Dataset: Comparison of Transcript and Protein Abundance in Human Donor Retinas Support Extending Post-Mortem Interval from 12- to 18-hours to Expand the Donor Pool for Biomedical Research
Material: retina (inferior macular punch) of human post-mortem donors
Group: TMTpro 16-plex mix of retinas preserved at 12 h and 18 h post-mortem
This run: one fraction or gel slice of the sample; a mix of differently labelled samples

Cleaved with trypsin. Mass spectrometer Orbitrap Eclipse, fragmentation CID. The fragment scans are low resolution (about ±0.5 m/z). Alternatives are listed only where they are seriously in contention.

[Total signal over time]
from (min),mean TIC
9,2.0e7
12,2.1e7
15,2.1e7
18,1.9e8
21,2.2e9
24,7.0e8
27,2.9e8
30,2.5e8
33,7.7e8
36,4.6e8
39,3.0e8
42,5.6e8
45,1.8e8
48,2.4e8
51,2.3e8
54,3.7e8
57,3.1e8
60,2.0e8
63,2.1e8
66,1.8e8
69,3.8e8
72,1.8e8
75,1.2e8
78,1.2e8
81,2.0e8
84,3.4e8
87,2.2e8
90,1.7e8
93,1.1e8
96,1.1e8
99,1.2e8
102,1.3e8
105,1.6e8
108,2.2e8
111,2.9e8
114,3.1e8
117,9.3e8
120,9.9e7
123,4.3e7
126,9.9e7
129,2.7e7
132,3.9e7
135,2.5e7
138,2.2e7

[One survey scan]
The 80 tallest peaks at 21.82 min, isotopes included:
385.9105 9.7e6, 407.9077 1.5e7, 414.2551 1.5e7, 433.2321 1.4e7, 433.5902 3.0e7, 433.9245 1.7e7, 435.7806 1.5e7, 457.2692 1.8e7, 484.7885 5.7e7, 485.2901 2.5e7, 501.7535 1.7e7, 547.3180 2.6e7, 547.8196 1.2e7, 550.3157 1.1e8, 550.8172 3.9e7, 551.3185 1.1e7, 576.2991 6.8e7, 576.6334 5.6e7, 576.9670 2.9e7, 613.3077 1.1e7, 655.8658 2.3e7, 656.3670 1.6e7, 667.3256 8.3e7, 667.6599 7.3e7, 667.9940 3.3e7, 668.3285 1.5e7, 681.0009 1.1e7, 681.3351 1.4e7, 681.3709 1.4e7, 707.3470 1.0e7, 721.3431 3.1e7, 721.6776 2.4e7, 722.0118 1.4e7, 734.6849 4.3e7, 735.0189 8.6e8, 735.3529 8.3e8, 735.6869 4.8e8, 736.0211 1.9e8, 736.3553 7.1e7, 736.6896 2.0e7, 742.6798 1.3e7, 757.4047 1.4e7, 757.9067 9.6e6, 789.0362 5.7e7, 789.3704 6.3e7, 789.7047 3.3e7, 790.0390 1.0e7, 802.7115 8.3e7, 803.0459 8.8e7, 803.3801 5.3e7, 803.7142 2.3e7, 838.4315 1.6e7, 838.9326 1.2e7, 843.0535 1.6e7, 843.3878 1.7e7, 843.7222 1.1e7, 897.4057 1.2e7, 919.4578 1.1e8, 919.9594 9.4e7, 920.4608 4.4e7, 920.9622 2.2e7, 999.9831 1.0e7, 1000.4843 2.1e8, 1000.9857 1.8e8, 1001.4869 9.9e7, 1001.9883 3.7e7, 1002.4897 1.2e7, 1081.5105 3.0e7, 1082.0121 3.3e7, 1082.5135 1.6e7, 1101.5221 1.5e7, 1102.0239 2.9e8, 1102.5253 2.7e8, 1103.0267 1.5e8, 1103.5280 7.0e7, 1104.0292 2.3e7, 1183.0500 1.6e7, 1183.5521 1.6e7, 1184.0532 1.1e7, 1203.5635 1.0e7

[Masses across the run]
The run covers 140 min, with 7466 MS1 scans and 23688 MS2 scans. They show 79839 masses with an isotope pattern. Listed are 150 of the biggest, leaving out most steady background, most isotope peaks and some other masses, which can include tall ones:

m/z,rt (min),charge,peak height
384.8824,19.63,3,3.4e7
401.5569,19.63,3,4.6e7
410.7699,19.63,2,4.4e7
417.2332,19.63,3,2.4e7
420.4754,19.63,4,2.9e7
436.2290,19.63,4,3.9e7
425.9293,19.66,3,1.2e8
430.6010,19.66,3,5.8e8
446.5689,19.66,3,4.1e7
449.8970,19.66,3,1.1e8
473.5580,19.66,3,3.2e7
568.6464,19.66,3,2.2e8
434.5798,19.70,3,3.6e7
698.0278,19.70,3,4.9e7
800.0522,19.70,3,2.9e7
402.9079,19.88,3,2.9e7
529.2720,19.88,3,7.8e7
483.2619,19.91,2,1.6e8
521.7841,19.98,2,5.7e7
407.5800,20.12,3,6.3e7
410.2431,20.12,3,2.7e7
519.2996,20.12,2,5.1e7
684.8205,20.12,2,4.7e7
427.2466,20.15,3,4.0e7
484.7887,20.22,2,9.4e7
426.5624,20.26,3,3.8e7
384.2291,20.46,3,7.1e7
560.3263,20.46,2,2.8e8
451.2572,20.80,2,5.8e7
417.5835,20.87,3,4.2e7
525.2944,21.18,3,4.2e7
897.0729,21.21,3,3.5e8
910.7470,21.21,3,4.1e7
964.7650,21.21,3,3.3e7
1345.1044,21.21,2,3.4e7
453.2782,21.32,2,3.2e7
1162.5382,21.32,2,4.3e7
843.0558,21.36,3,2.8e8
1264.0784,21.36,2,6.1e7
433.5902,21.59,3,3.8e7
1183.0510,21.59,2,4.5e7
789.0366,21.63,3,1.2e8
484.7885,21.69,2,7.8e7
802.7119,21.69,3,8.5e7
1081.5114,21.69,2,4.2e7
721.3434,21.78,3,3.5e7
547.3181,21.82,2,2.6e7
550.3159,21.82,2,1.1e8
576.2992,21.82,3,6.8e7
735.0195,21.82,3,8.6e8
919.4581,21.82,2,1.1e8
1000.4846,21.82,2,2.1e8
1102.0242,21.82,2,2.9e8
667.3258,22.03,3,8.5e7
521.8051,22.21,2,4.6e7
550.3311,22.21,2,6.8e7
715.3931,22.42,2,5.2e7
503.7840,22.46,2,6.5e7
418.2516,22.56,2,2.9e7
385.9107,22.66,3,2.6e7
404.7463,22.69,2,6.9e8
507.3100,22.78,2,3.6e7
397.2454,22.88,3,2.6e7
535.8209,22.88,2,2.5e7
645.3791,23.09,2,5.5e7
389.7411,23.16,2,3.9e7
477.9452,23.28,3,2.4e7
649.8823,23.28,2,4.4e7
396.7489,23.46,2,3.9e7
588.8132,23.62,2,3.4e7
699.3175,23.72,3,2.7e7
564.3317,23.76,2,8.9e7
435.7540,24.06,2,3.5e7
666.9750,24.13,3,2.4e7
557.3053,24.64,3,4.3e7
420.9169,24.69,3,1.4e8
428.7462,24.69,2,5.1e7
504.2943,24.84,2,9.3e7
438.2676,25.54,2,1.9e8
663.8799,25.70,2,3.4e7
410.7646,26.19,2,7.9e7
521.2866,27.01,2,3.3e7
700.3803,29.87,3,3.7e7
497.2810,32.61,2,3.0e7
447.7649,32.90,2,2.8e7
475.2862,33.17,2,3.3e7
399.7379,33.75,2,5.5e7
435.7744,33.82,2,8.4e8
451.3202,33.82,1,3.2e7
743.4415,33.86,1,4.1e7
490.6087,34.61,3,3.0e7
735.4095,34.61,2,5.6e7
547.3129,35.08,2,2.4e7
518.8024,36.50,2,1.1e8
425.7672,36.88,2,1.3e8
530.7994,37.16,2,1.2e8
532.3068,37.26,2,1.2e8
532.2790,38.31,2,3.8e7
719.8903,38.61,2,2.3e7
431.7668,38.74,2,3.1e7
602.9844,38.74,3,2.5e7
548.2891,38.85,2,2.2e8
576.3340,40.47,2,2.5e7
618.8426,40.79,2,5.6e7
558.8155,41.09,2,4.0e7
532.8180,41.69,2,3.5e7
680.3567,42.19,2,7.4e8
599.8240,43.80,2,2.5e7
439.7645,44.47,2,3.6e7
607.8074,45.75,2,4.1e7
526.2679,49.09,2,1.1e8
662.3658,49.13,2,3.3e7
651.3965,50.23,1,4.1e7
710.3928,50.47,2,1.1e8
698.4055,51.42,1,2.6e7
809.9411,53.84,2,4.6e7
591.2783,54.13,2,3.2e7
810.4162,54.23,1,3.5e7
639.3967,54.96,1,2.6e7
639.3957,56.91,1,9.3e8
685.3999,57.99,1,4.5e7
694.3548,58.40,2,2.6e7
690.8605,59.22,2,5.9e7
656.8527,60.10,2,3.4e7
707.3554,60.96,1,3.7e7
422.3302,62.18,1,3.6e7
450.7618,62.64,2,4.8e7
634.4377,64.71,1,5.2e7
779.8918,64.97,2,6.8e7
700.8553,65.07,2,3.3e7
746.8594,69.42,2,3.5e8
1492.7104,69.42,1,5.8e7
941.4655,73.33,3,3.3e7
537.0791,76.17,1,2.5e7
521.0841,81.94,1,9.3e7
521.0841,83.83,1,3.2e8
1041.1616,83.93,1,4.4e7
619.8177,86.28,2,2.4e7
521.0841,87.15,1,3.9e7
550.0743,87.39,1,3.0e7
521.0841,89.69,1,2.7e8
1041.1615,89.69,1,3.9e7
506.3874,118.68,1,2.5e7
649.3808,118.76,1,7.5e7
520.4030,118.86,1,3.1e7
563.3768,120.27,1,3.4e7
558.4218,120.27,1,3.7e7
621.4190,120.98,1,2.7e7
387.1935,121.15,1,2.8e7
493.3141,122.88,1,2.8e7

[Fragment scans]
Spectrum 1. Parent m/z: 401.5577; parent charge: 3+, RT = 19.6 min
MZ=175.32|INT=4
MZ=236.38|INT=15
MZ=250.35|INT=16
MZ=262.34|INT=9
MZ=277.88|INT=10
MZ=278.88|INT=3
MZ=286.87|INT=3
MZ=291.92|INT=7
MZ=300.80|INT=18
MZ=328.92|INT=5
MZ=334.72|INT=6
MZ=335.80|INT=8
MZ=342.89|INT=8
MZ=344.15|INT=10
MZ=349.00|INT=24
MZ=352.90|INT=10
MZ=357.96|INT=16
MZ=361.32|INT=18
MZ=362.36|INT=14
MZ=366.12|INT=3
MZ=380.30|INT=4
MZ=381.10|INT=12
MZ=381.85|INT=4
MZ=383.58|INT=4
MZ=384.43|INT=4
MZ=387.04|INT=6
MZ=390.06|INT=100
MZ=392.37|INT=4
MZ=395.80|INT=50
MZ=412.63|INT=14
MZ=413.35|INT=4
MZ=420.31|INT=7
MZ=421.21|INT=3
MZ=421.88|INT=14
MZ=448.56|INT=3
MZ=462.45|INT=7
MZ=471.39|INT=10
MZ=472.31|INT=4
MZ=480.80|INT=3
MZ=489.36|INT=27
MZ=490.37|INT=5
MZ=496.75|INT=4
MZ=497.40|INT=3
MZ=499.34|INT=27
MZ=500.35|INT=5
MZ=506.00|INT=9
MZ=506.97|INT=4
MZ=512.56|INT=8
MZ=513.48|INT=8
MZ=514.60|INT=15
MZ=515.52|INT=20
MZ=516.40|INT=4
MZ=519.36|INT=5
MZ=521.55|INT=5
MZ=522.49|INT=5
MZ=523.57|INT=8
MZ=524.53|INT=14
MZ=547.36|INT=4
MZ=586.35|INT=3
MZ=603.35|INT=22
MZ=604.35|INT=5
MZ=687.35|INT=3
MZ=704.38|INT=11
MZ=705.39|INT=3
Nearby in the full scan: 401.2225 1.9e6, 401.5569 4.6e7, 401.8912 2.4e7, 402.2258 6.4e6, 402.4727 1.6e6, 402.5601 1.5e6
Peak identities:
mz,ion
175.32,y1
262.34,y2
361.32,y3
489.36,y4
603.35,y5
704.38,y6
352.90,y6^2
499.34,b2
250.35,b2^2
300.80,b3^2
357.96,b4^2
236.38,y4-H2O^2
506.00,b7-H2O^2
471.39,a2 or b6^2
395.80,precursor-H2O^3
490.37,y4+i
500.35,b2+i
604.35,y5+i
705.39,y6+i
Match: [TMTpro]-GHTNQVSR
Posterior probability: 0.99

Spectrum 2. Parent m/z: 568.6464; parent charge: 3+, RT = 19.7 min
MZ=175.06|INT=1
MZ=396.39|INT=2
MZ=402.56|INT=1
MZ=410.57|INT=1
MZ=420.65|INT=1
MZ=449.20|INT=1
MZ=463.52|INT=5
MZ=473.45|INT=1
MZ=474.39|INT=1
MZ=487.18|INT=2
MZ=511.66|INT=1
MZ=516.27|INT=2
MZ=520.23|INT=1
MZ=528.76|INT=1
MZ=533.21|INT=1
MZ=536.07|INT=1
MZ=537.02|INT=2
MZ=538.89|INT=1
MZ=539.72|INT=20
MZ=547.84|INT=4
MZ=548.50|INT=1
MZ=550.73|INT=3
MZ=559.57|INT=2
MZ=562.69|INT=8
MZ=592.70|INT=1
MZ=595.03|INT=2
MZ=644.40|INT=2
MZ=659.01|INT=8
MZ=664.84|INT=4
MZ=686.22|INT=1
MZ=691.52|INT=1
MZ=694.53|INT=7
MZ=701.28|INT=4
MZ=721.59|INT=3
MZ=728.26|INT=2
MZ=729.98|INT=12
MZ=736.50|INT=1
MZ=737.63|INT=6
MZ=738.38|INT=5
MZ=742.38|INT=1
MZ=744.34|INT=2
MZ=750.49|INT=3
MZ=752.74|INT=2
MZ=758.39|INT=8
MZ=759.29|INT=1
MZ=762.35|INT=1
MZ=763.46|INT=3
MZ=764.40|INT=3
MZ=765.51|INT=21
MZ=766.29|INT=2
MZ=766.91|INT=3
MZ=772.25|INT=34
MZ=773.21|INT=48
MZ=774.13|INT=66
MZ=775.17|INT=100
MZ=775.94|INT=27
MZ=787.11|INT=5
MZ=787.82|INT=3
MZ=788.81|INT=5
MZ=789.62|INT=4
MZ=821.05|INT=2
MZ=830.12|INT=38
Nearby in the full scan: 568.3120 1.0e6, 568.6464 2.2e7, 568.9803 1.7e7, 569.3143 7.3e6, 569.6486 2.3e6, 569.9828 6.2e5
Peak identities:
mz,ion
516.27,y5
644.40,y7
701.28,y8
758.39,y9
664.84,y15^2
559.57,b10^2
595.03,b11^2
659.01,b12^2
694.53,b13^2
729.98,b14^2
765.51,b15^2
562.69,precursor-H2O^3
759.29,y9+i
Match: [TMTpro]-AGSQGGR[Dimethyl]GGGAQAAAR
Posterior probability: 0.90

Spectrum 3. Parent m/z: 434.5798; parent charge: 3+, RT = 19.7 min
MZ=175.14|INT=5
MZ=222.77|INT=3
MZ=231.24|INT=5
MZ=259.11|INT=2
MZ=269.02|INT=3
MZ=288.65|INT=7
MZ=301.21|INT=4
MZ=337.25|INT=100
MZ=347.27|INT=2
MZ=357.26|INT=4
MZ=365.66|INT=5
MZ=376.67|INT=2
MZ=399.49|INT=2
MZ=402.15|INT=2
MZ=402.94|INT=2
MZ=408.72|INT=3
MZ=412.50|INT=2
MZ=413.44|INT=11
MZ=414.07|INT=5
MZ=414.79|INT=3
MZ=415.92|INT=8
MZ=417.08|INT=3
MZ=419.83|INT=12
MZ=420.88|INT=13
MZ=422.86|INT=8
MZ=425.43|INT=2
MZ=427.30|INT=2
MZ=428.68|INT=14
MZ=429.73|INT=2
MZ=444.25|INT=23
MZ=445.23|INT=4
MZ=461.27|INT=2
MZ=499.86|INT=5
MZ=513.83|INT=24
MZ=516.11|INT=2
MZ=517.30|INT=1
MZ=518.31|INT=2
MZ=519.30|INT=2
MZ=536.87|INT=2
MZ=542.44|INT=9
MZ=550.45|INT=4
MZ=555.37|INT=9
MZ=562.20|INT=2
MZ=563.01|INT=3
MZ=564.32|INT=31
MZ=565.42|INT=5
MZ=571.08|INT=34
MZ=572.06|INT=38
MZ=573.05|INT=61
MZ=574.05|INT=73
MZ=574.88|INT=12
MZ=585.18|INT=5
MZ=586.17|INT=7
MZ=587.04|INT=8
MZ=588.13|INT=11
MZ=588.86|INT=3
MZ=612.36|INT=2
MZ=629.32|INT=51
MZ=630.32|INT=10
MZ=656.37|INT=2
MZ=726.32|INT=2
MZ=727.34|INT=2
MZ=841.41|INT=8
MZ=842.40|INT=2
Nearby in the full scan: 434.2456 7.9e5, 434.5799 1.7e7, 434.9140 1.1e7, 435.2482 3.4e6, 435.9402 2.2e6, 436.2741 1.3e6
Peak identities:
mz,ion
175.14,y1
444.25,y4
222.77,y4^2
572.06,y5
629.32,y6
841.41,y8
231.24,b1^2
337.25,b3^2
365.66,b4^2
513.83,b7^2
564.32,b8^2
656.37,b3-NH3
555.37,b8-H2O^2 or y5-NH3
428.68,precursor-H2O^3
445.23,y4+i
630.32,y6+i
842.40,y8+i
Match: [TMTpro]-RPDGQPATR
Posterior probability: 0.99

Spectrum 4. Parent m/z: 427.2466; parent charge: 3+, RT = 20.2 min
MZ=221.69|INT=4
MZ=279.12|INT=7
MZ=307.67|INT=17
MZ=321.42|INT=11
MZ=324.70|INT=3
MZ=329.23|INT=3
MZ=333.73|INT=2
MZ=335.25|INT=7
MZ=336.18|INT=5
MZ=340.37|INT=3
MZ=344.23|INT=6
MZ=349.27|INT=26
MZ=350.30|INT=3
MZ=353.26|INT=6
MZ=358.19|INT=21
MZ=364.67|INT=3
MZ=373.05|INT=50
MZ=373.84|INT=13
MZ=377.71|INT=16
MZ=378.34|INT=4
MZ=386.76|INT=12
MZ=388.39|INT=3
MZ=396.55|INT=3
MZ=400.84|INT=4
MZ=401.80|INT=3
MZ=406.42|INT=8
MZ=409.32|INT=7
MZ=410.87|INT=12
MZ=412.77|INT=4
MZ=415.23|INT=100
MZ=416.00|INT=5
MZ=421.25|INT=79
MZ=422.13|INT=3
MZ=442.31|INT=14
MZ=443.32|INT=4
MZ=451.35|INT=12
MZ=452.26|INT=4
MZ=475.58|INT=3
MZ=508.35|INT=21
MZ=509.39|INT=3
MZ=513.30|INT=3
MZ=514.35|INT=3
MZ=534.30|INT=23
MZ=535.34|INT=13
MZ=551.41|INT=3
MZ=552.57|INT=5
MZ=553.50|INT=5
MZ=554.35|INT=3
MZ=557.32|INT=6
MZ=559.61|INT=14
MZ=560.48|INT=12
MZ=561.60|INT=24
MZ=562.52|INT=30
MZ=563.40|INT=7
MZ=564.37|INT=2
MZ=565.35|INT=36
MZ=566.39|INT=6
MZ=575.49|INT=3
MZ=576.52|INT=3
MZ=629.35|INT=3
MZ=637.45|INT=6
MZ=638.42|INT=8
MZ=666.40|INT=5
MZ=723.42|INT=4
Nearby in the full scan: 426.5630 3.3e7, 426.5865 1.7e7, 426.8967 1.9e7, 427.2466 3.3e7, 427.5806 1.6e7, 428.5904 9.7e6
Peak identities:
mz,ion
451.35,y1
508.35,y2
565.35,y3
666.40,y4
723.42,y5
442.31,b1
557.32,b2
307.67,b3^2
358.19,b4^2
386.76,b5^2
415.23,b6^2
410.87,y6-H2O^2
349.27,b4-H2O^2
377.71,b5-H2O^2
406.42,b6-H2O^2
421.25,precursor-H2O^3
443.32,b1+i
452.26,y1+i
509.39,y2+i
566.39,y3+i
Match: [TMTpro]-HN[Deamidated]GTGGK[TMTpro]
Posterior probability: 0.98

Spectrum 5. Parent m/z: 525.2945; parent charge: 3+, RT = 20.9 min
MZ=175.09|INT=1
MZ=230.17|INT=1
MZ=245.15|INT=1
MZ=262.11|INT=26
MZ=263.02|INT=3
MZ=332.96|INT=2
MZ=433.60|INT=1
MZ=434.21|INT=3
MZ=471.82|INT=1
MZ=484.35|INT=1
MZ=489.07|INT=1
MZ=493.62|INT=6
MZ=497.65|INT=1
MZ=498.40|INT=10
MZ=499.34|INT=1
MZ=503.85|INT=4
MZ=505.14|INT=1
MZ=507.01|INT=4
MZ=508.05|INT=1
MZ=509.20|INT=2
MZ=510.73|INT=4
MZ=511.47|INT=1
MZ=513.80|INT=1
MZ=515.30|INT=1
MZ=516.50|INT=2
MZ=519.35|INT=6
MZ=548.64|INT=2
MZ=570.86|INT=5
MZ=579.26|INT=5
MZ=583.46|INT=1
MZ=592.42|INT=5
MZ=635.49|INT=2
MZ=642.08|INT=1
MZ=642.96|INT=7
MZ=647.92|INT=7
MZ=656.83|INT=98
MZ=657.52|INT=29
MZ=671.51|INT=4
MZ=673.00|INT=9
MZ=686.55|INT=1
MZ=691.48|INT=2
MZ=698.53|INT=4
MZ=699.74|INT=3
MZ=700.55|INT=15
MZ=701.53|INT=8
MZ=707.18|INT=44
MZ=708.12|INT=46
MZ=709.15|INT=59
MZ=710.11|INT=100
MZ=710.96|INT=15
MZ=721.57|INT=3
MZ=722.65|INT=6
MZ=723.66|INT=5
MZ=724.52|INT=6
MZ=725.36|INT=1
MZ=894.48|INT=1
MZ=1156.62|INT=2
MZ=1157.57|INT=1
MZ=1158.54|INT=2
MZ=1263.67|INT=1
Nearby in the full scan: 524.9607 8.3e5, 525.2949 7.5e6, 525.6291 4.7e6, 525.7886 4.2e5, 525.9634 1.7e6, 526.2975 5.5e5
Peak identities:
mz,ion
262.11,y2
579.26,y5
708.12,y6
570.86,y7^2
434.21,b1
498.40,b3^2
592.42,b5^2
656.83,b6^2
700.55,b7^2
647.92,b6-H2O^2
519.35,precursor-H2O^3
Match: [TMTpro]-EK[TMTpro]ETSESR
Posterior probability: 0.99

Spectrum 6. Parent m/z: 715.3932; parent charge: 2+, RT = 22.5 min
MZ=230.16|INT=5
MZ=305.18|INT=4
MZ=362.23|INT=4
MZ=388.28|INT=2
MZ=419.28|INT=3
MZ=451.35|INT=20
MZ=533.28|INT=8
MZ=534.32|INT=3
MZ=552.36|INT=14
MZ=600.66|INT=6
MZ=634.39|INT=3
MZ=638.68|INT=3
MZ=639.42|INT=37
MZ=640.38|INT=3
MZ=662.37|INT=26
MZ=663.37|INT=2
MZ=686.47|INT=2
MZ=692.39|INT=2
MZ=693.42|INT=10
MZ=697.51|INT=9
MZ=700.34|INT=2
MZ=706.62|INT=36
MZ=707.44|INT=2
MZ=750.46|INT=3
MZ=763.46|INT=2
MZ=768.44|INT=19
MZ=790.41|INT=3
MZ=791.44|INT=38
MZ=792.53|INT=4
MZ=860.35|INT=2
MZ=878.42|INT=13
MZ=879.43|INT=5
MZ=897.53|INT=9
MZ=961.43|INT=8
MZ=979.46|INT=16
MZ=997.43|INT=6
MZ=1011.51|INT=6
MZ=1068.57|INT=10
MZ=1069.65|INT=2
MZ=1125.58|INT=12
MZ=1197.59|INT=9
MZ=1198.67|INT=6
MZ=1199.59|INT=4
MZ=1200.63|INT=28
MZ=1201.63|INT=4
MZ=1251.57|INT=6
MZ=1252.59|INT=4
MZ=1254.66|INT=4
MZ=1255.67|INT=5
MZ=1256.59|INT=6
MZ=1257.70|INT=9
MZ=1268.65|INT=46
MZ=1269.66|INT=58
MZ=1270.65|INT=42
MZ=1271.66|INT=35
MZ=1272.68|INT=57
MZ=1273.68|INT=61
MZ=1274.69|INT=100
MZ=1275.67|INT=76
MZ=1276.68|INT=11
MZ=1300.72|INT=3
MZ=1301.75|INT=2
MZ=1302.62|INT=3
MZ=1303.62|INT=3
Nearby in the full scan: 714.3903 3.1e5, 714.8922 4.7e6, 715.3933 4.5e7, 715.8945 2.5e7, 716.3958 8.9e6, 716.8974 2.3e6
Peak identities:
mz,ion
451.35,y1
552.36,y2
639.42,y3
768.44,y4
897.53,y5
1011.51,y6
1068.57,y7
362.23,b1
419.28,b2
533.28,b3
662.37,b4
791.44,b5
878.42,b6
979.46,b7
750.46,y4-H2O
860.35,b6-H2O
961.43,b7-H2O
634.39,a4
763.46,a5
706.62,precursor-H2O^2
640.38,y3+i
663.37,b4+i
792.53,b5+i
1069.65,y7+i
Match: [TMTpro]-GGNEESTK[TMTpro]
Posterior probability: 0.99

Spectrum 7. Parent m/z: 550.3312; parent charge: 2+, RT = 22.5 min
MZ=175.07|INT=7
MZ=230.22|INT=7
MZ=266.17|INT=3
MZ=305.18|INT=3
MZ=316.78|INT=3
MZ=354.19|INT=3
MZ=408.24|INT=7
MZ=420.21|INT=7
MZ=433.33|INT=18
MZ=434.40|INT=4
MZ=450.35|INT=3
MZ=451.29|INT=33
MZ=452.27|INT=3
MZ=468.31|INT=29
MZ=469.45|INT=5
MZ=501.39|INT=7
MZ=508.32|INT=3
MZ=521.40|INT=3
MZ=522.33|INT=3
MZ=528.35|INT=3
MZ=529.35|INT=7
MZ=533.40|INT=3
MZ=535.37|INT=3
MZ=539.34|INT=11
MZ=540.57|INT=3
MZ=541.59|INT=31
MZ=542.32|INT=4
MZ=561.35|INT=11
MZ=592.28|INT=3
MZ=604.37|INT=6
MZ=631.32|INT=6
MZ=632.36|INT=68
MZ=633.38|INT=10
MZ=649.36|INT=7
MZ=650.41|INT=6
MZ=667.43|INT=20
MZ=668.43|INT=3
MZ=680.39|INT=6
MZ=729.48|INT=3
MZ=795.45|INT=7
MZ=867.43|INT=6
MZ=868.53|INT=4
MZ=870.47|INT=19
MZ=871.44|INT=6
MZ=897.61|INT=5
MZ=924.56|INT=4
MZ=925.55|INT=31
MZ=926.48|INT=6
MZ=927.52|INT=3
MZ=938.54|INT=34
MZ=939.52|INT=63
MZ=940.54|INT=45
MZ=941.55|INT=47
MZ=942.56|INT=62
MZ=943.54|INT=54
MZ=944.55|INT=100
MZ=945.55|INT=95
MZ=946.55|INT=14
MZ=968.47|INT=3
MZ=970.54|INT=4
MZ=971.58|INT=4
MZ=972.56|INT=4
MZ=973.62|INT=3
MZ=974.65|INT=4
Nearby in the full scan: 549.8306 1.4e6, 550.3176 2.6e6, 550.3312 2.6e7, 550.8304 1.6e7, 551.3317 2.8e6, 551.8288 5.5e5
Peak identities:
mz,ion
175.07,y1
468.31,y4
539.34,y5
667.43,y6
433.33,b1
561.35,b2
632.36,b3
729.48,b4
925.55,b6
354.19,y3-NH3
450.35,y4-H2O
451.29,y4-NH3
522.33,y5-NH3
649.36,y6-H2O
533.40,a2
604.37,a3
897.61,a6
541.59,precursor-H2O^2
434.40,b1+i
452.27,y4-NH3+i
469.45,y4+i
633.38,b3+i
668.43,y6+i
926.48,b6+i
Match: [TMTpro]-QQAPPVR
Posterior probability: 0.99

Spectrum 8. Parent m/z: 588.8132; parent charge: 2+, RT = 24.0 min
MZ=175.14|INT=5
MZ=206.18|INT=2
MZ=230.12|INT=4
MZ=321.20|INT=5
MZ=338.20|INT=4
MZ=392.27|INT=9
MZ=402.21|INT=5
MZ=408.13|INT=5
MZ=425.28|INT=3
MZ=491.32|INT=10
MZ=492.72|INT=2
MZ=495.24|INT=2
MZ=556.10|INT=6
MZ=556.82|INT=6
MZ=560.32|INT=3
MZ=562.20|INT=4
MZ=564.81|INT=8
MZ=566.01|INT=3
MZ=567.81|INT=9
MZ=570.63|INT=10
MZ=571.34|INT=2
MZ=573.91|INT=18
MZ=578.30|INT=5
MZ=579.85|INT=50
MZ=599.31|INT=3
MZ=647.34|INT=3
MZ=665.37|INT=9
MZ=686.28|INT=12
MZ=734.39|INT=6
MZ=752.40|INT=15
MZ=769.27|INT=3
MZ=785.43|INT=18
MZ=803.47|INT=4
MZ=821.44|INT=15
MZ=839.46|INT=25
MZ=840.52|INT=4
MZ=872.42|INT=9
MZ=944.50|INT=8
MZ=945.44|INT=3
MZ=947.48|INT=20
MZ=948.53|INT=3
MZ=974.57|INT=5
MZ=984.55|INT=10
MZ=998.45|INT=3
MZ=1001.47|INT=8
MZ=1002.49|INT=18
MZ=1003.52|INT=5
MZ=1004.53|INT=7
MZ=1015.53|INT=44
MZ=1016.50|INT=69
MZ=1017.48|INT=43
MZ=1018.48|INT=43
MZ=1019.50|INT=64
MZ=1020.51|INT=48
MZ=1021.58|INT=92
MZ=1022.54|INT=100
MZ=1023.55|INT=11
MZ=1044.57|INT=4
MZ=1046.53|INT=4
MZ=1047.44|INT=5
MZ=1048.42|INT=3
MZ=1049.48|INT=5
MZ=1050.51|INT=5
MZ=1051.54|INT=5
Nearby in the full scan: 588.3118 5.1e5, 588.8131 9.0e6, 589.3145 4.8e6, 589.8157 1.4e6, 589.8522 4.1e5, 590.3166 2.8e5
Peak identities:
mz,ion
175.14,y1
338.20,y2
425.28,y3
599.31,y5
686.28,y6
785.43,y7
392.27,b1
491.32,b2
578.30,b3
665.37,b4
752.40,b5
839.46,b6
1002.49,b7
321.20,y2-NH3
408.13,y3-NH3
495.24,y4-NH3
560.32,b3-H2O
647.34,b4-H2O
734.39,b5-H2O
821.44,b6-H2O
984.55,b7-H2O
579.85,precursor-H2O^2
840.52,b6+i
1003.52,b7+i
Match: [TMTpro]-SVSSSSYR
Posterior probability: 0.99

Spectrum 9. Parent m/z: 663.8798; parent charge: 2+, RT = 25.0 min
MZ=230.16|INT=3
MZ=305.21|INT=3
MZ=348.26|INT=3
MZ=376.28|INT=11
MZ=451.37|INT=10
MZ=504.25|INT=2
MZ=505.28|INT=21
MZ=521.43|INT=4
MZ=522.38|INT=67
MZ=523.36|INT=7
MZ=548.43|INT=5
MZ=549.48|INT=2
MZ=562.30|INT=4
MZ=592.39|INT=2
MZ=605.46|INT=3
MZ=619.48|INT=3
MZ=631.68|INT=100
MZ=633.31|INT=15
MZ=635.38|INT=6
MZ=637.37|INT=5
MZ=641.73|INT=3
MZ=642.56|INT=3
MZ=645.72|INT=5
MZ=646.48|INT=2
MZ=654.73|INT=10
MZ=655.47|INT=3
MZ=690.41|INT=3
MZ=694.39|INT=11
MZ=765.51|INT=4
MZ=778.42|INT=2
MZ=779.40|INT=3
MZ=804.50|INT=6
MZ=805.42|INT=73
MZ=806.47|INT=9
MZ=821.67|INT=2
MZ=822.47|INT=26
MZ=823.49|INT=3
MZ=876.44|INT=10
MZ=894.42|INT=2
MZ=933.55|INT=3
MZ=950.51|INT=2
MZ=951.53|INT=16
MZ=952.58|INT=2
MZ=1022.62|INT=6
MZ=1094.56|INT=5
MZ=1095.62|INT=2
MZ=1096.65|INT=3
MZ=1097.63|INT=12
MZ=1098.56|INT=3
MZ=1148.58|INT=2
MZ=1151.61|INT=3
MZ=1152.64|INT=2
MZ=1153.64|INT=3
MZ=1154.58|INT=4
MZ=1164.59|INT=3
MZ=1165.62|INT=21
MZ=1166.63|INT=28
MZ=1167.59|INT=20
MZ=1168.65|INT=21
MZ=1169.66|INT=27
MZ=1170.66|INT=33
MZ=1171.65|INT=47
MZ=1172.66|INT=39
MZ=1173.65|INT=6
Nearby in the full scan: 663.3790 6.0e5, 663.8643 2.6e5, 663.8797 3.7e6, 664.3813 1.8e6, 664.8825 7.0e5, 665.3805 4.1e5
Peak identities:
mz,ion
451.37,y1
522.38,y2
637.37,y3
694.39,y4
765.51,y5
822.47,y6
951.53,y7
376.28,b1
505.28,b2
562.30,b3
633.31,b4
690.41,b5
805.42,b6
876.44,b7
619.48,y3-H2O
804.50,y6-H2O
933.55,y7-H2O
348.26,a1
654.73,precursor-H2O^2
523.36,y2+i
806.47,b6+i
823.49,y6+i
952.58,y7+i
Match: [TMTpro]-AEGAGDAK[TMTpro]
Posterior probability: 0.99

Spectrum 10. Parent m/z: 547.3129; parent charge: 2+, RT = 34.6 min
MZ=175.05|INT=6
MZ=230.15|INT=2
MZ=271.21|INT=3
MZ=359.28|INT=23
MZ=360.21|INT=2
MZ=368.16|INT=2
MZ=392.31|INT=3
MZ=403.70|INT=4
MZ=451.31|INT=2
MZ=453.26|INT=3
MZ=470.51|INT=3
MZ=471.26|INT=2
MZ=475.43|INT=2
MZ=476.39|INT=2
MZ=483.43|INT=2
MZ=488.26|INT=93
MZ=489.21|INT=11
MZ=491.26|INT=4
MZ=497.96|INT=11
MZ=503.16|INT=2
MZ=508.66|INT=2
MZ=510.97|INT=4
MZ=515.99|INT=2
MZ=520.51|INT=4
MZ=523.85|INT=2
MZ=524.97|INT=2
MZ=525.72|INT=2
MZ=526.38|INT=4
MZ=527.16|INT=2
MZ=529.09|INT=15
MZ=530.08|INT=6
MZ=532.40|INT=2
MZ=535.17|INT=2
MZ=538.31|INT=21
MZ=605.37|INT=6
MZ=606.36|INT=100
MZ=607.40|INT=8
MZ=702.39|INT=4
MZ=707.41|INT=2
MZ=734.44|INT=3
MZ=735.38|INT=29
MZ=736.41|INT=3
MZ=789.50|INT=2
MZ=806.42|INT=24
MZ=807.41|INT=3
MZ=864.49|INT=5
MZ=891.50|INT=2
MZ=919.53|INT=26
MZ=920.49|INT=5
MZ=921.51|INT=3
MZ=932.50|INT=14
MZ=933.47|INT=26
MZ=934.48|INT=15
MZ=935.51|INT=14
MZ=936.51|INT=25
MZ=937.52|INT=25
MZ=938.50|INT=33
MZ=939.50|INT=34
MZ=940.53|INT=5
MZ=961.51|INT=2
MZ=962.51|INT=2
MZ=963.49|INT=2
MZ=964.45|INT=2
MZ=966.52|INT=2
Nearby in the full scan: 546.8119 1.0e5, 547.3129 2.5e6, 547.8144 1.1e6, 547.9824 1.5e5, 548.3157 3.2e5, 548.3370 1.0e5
Peak identities:
mz,ion
175.05,y1
359.28,y3
488.26,y4
702.39,y6
392.31,b1
491.26,b2
606.36,b3
735.38,b4
806.42,b5
919.53,b6
271.21,y2-NH3
471.26,y4-NH3
538.31,precursor-H2O^2
360.21,y3+i
489.21,y4+i
607.40,b3+i
736.41,b4+i
807.41,b5+i
920.49,b6+i
Match: [TMTpro]-SVDEALR
Posterior probability: 0.99

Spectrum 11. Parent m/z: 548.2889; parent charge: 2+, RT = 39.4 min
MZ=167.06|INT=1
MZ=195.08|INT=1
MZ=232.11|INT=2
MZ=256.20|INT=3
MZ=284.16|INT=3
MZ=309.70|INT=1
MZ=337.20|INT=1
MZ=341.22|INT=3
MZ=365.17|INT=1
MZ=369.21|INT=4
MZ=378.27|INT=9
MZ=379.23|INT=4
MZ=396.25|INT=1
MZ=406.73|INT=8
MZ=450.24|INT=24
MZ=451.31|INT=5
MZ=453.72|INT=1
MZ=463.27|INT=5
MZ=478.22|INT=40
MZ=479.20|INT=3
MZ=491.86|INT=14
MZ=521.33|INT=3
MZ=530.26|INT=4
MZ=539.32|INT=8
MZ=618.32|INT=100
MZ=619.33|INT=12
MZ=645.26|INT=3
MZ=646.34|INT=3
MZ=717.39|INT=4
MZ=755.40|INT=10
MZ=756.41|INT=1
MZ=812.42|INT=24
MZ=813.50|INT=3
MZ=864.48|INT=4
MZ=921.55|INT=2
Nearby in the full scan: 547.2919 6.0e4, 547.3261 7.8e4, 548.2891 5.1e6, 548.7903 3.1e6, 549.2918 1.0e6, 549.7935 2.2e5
Peak identities:
mz,ion
232.11,y2
379.23,y3
450.24,y4
521.33,y5
618.32,y6
755.40,y7
378.27,y7^2
812.42,y8
406.73,y8^2
463.27,y9^2
491.86,y10^2
284.16,b3
341.22,b4
478.22,b5
646.34,b7
717.39,b8
864.48,b9
921.55,b10
256.20,a3
539.32,precursor-H2O^2
451.31,y4+i
479.20,b5+i
619.33,y6+i
756.41,y7+i
813.50,y8+i
Match: [Acetyl]-AGLGHPAAFGR
Posterior probability: 0.99

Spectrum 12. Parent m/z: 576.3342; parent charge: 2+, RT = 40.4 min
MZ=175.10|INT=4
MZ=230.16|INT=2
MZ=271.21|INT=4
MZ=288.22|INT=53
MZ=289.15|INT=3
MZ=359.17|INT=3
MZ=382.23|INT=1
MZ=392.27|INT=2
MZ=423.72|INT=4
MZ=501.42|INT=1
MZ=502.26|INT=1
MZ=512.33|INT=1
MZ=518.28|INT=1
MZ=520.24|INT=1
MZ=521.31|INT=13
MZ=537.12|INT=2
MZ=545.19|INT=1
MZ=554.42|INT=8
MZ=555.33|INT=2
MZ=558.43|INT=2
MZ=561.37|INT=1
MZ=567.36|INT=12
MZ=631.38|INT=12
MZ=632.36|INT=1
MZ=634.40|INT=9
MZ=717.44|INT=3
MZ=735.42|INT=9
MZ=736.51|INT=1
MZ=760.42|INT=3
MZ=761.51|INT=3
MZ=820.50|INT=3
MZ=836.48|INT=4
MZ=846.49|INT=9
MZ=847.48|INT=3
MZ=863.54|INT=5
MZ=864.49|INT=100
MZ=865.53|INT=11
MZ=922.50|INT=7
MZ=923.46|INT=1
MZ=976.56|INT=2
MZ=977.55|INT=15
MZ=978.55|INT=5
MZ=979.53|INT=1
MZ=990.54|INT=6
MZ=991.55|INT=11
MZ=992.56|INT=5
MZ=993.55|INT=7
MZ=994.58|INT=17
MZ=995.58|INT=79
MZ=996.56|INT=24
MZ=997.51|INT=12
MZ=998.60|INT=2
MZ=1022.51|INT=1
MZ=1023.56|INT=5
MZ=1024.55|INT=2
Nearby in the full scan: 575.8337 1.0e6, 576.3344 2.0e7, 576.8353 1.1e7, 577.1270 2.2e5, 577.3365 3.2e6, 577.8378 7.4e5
Peak identities:
mz,ion
175.10,y1
288.22,y2
631.38,y5
760.42,y6
392.27,b1
521.31,b2
634.40,b3
735.42,b4
864.49,b5
977.55,b6
271.21,y2-NH3
717.44,b4-H2O
846.49,b5-H2O
836.48,a5
567.36,precursor-H2O^2
632.36,y5+i
736.51,b4+i
865.53,b5+i
978.55,b6+i
Match: [TMTpro]-SEITELR
Posterior probability: 0.95

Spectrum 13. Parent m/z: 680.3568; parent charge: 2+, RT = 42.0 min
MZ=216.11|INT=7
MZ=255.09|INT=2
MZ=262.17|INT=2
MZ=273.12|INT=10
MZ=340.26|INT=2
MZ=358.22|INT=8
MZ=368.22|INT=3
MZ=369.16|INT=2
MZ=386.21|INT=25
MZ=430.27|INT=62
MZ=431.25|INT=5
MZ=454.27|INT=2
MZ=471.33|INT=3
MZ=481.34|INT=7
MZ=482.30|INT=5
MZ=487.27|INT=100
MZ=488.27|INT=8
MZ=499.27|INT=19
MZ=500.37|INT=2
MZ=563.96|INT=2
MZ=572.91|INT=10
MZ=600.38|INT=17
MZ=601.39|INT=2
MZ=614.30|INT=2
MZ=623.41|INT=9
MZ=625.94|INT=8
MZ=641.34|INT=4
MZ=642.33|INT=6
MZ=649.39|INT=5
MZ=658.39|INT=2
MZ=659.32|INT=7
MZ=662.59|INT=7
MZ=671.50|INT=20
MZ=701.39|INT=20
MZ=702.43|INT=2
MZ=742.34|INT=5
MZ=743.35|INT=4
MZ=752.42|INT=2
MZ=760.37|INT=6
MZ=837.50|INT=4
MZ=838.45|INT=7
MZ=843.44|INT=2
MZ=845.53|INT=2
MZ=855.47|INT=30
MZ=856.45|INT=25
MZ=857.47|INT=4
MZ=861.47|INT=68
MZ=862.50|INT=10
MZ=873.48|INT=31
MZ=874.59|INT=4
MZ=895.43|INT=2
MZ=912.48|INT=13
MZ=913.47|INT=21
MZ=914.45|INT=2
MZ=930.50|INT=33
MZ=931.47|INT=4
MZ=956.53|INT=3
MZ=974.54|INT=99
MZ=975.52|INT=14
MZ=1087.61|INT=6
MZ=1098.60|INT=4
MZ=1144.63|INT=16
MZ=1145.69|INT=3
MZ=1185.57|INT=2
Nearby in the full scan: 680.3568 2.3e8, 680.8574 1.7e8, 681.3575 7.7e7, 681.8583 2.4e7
Peak identities:
mz,ion
262.17,y2
430.27,y4
487.27,y5
600.38,y6
701.39,y7
861.47,y8
974.54,y9
1087.61,y10
1144.63,y11
572.91,y11^2
623.41,y12^2
216.11,b2
273.12,b3
386.21,b4
499.27,b5
659.32,b6
760.37,b7
873.48,b8
930.50,b9
1098.60,b11
1185.57,b12
843.44,y8-H2O
956.53,y9-H2O
255.09,b3-H2O
368.22,b4-H2O
481.34,b5-H2O
641.34,b6-H2O
642.33,b6-NH3
742.34,b7-H2O
855.47,b8-H2O
912.48,b9-H2O
913.47,b9-NH3
358.22,a4
471.33,a5
845.53,a8
671.50,precursor-H2O^2
488.27,y5+i
500.37,b5+i
601.39,y6+i
702.43,y7+i
862.50,y8+i
874.59,b8+i
914.45,b9-NH3+i
931.47,b9+i
975.52,y9+i
1145.69,y11+i
Match: NTGIIC[Carbamidomethyl]TIGPASR
Posterior probability: 0.99

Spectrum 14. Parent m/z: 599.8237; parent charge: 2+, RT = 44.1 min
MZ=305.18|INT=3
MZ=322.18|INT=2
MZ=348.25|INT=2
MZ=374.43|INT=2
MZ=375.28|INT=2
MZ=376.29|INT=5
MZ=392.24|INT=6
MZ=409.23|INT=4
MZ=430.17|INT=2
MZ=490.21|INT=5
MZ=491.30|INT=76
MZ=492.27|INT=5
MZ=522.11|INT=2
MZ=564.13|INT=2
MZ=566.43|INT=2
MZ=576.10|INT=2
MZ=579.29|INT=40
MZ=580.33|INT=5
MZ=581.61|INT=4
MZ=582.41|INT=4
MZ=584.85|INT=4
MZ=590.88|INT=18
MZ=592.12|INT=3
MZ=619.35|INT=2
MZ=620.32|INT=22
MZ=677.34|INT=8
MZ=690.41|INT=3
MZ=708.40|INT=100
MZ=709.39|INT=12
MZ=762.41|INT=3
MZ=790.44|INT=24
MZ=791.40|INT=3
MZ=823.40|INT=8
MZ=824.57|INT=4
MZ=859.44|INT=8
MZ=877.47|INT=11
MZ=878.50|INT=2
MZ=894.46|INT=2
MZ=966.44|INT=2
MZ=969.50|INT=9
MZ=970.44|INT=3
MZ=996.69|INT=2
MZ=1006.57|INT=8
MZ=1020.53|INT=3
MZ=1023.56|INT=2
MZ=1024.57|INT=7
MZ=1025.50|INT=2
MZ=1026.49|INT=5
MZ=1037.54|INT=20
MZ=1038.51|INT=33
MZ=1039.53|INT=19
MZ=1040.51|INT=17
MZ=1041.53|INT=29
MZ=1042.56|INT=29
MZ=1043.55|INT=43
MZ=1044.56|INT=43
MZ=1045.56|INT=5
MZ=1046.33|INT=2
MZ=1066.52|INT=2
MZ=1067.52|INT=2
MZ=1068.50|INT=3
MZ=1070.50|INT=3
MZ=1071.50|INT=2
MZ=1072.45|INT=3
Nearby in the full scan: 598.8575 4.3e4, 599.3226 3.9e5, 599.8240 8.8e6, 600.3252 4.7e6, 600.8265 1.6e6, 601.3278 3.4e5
Peak identities:
mz,ion
322.18,y2
409.23,y3
579.29,y5
708.40,y6
823.40,y7
376.29,b1
491.30,b2
620.32,b3
677.34,b4
790.44,b5
877.47,b6
1024.57,b7
305.18,y2-NH3
392.24,y3-NH3
690.41,y6-H2O
859.44,b6-H2O
1006.57,b7-H2O
348.25,a1
762.41,a5
590.88,precursor-H2O^2
492.27,b2+i
580.33,y5+i
709.39,y6+i
791.40,b5+i
824.57,y7+i
878.50,b6+i
1025.50,b7+i
Match: [TMTpro]-ADEGISFR
Posterior probability: 0.99

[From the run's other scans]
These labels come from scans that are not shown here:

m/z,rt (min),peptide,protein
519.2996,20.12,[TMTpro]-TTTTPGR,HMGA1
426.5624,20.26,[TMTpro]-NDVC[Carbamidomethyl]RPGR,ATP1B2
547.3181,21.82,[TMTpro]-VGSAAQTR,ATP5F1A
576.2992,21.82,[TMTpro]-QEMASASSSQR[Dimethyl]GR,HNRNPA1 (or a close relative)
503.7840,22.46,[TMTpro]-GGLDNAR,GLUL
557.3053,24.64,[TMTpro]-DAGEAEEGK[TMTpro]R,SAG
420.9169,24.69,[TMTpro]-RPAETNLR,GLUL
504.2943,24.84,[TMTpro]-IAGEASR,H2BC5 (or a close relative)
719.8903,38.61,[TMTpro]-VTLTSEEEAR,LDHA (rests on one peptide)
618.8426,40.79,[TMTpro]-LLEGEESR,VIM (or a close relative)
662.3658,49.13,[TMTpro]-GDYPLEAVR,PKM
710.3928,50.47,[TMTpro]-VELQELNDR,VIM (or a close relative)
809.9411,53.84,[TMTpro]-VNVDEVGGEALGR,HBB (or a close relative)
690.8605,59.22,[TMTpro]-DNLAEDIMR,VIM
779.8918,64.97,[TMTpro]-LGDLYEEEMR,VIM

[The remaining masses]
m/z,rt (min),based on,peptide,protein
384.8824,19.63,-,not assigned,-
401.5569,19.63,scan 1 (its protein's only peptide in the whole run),[TMTpro]-GHTNQVSR,WDR1 (rests on one peptide)
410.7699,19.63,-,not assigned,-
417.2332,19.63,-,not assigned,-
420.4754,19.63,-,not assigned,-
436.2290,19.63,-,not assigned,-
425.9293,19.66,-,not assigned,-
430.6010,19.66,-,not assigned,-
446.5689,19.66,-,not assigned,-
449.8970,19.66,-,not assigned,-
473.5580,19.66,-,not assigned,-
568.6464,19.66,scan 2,[TMTpro]-AGSQGGR[Dimethyl]GGGAQAAAR,ALYREF
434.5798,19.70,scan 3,[TMTpro]-RPDGQPATR,HSPG2
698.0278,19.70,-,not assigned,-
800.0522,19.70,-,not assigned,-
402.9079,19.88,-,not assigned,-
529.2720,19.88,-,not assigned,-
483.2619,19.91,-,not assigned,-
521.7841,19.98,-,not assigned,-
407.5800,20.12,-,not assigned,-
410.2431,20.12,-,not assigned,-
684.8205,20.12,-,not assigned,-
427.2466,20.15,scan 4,[TMTpro]-HN[Deamidated]GTGGK[TMTpro],PPIA (or a close relative)
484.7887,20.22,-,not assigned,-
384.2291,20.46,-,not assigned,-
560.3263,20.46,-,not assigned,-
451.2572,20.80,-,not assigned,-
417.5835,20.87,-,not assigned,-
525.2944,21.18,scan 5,[TMTpro]-EK[TMTpro]ETSESR,EPB41L2
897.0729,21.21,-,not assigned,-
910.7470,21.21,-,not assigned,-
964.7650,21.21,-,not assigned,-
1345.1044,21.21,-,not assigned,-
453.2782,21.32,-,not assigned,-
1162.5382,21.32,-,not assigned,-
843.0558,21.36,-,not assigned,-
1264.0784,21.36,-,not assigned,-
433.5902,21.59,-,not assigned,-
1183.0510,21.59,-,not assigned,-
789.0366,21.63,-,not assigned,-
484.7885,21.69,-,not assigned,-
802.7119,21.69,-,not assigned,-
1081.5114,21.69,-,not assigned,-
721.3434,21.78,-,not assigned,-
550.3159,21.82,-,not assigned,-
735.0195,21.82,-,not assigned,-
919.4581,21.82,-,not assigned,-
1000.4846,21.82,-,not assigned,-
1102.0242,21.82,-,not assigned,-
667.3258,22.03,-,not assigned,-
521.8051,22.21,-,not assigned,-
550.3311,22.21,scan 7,[TMTpro]-QQAPPVR,DPYSL2
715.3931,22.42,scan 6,[TMTpro]-GGNEESTK[TMTpro],SOD1
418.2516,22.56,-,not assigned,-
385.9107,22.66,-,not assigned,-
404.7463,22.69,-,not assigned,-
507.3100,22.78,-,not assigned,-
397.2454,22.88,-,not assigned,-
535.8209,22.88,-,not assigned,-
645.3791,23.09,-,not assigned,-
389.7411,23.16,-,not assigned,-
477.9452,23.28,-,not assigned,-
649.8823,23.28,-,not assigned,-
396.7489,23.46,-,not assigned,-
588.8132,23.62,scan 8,[TMTpro]-SVSSSSYR,VIM
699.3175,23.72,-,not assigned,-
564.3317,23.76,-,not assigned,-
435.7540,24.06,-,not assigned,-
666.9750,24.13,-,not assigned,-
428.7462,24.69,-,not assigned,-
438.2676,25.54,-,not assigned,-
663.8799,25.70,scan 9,[TMTpro]-AEGAGDAK[TMTpro],HMGN2
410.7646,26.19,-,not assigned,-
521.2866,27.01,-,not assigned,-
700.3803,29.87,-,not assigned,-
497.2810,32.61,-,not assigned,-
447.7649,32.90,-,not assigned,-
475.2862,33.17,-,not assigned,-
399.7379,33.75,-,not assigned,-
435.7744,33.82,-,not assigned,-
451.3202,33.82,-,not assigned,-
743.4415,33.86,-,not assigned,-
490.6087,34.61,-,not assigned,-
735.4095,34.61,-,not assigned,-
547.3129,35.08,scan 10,[TMTpro]-SVDEALR,PRDX2 (or a close relative)
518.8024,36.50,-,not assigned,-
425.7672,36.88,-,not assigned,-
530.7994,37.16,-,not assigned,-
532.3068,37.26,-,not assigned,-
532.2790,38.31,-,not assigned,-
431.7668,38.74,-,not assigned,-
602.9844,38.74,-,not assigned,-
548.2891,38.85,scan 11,[Acetyl]-AGLGHPAAFGR,DDAH1
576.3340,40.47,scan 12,[TMTpro]-SEITELR,"KRT10 (or a close relative), a contaminant"
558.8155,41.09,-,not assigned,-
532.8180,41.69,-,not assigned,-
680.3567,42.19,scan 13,NTGIIC[Carbamidomethyl]TIGPASR,PKM
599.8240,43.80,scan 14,[TMTpro]-ADEGISFR,PRDX1
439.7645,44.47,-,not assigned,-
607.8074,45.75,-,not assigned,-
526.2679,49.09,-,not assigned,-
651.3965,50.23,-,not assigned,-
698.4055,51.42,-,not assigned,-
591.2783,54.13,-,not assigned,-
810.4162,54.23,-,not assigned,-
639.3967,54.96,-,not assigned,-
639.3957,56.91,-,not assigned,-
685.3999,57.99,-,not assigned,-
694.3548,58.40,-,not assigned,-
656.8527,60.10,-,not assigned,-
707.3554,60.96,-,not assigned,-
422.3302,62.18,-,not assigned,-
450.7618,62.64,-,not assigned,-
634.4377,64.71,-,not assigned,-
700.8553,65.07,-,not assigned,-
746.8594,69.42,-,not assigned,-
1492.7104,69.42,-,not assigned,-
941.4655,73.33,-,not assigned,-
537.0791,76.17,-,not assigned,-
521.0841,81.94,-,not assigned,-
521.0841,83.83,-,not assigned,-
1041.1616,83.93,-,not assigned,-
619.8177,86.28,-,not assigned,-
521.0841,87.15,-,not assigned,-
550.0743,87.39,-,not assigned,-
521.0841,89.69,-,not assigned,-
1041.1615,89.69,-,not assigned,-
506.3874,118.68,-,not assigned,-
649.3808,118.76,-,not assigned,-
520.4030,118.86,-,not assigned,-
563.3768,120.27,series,"probably an ethoxylated polymer, in a series 44.026 Da apart in neutral mass",-
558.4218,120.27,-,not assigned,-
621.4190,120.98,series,"probably an ethoxylated polymer, in a series 44.026 Da apart in neutral mass",-
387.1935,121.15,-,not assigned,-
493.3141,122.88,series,"probably an ethoxylated polymer, in a series 44.026 Da apart in neutral mass",-

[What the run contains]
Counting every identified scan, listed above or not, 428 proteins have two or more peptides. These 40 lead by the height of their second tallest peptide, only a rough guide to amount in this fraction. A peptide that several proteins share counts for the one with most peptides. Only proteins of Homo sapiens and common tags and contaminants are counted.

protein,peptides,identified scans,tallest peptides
"Vimentin (VIM, P08670)",15,81,1.1e8 6.8e7 5.9e7
"Glutamine synthetase (GLUL, P15104)",6,8,1.4e8 6.5e7 4.8e6
"Pyruvate kinase PKM (PKM, P14618)",6,35,7.4e8 3.3e7 3.9e6
"Heterogeneous nuclear ribonucleoprotein A1 (HNRNPA1, P09651)",6,12,6.8e7 1.8e7 5.3e6
"Histone H2B type 1-D (H2BC5, P58876) (or a close relative)",4,9,9.3e7 1.6e7 1.3e7
"Superoxide dismutase [Cu-Zn] (SOD1, P00441)",2,4,5.2e7 1.5e7
"Glial fibrillary acidic protein (GFAP, P14136)",7,13,1.9e7 1.4e7 1.1e7
"Peroxiredoxin-1 (PRDX1, Q06830)",2,5,2.5e7 1.4e7
"Neurofilament medium polypeptide (NEFM, P07197)",6,12,1.5e7 1.3e7 4.3e6
"Calreticulin (CALR, P27797)",2,2,1.9e7 1.3e7
"Tubulin beta-4A chain (TUBB4A, P04350) (or a close relative)",9,17,2.3e7 1.0e7 8.3e6
"RNA-binding motif protein, X chromosome (RBMX, P38159)",7,9,1.4e7 9.6e6 7.9e6
"Peroxiredoxin-2 (PRDX2, P32119)",2,3,2.4e7 9.5e6
"Lamin-B2 (LMNB2, Q03252)",11,17,1.3e7 8.7e6 5.1e6
"Band 4.1-like protein 2 (EPB41L2, O43491)",10,12,4.2e7 8.2e6 2.7e6
"Actin, cytoplasmic 2 (ACTG1, P63261)",8,19,1.4e8 7.8e6 5.4e6
"Protein kinase C and casein kinase substrate in neurons protein 1 (PACSIN1, Q9BY11)",5,7,9.4e6 6.9e6 1.5e6
"Keratin, type II cytoskeletal 1 (KRT1, P04264), a common contaminant",17,20,5.0e7 6.8e6 1.8e6
"Spectrin beta chain, non-erythrocytic 1 (SPTBN1, Q01082)",13,18,8.7e6 5.7e6 2.7e6
"Keratin, type I cytoskeletal 10 (KRT10, P13645), a common contaminant",7,9,2.5e7 5.5e6 4.0e6
"Gelsolin (GSN, P06396)",2,3,1.4e7 5.5e6
"Vesicle-fusing ATPase (NSF, P46459)",5,8,1.1e7 5.3e6 1.6e6
"Heterogeneous nuclear ribonucleoprotein U (HNRNPU, Q00839)",9,14,2.3e7 5.2e6 2.7e6
"Threonine--tRNA ligase 1, cytoplasmic (TARS1, P26639)",2,3,5.4e6 4.8e6
"Neurofilament light polypeptide (NEFL, P07196)",5,6,8.4e6 4.6e6 2.2e6
"Phosphoglycerate mutase 1 (PGAM1, P18669)",4,6,5.5e6 4.3e6 1.3e6
"Basement membrane-specific heparan sulfate proteoglycan core protein (HSPG2, P98160)",5,7,3.6e7 4.1e6 6.9e5
"Tubulin alpha-1A chain (TUBA1A, Q71U36) (or a close relative)",11,15,6.7e6 4.0e6 1.0e6
"S-arrestin (SAG, P10523)",9,13,4.3e7 4.0e6 1.4e6
"THO complex subunit 4 (ALYREF, Q86V81)",3,4,2.2e8 3.9e6 4.3e5
"Fructose-bisphosphate aldolase C (ALDOC, P09972)",8,22,2.3e7 3.7e6 5.8e5
"Spectrin alpha chain, non-erythrocytic 1 (SPTAN1, Q13813)",23,30,2.0e7 3.5e6 2.2e6
"Ankyrin-2 (ANK2, Q01484)",6,7,5.5e6 3.1e6 3.7e5
"Synapsin-1 (SYN1, P17600)",5,6,3.5e6 3.1e6 2.7e6
"Gamma-enolase (ENO2, P09104)",4,6,5.1e6 2.9e6 2.8e5
"Phosphoglycerate kinase 1 (PGK1, P00558)",2,5,7.8e7 2.9e6
"Annexin A5 (ANXA5, P08758)",4,5,7.3e6 2.8e6 8.1e5
"A-kinase anchor protein 12 (AKAP12, Q02952)",15,16,4.7e6 2.7e6 8.3e5
"Clathrin heavy chain 1 (CLTC, Q00610)",8,9,1.2e7 2.7e6 2.0e6
"Hexokinase-1 (HK1, P19367)",2,2,1.2e7 2.7e6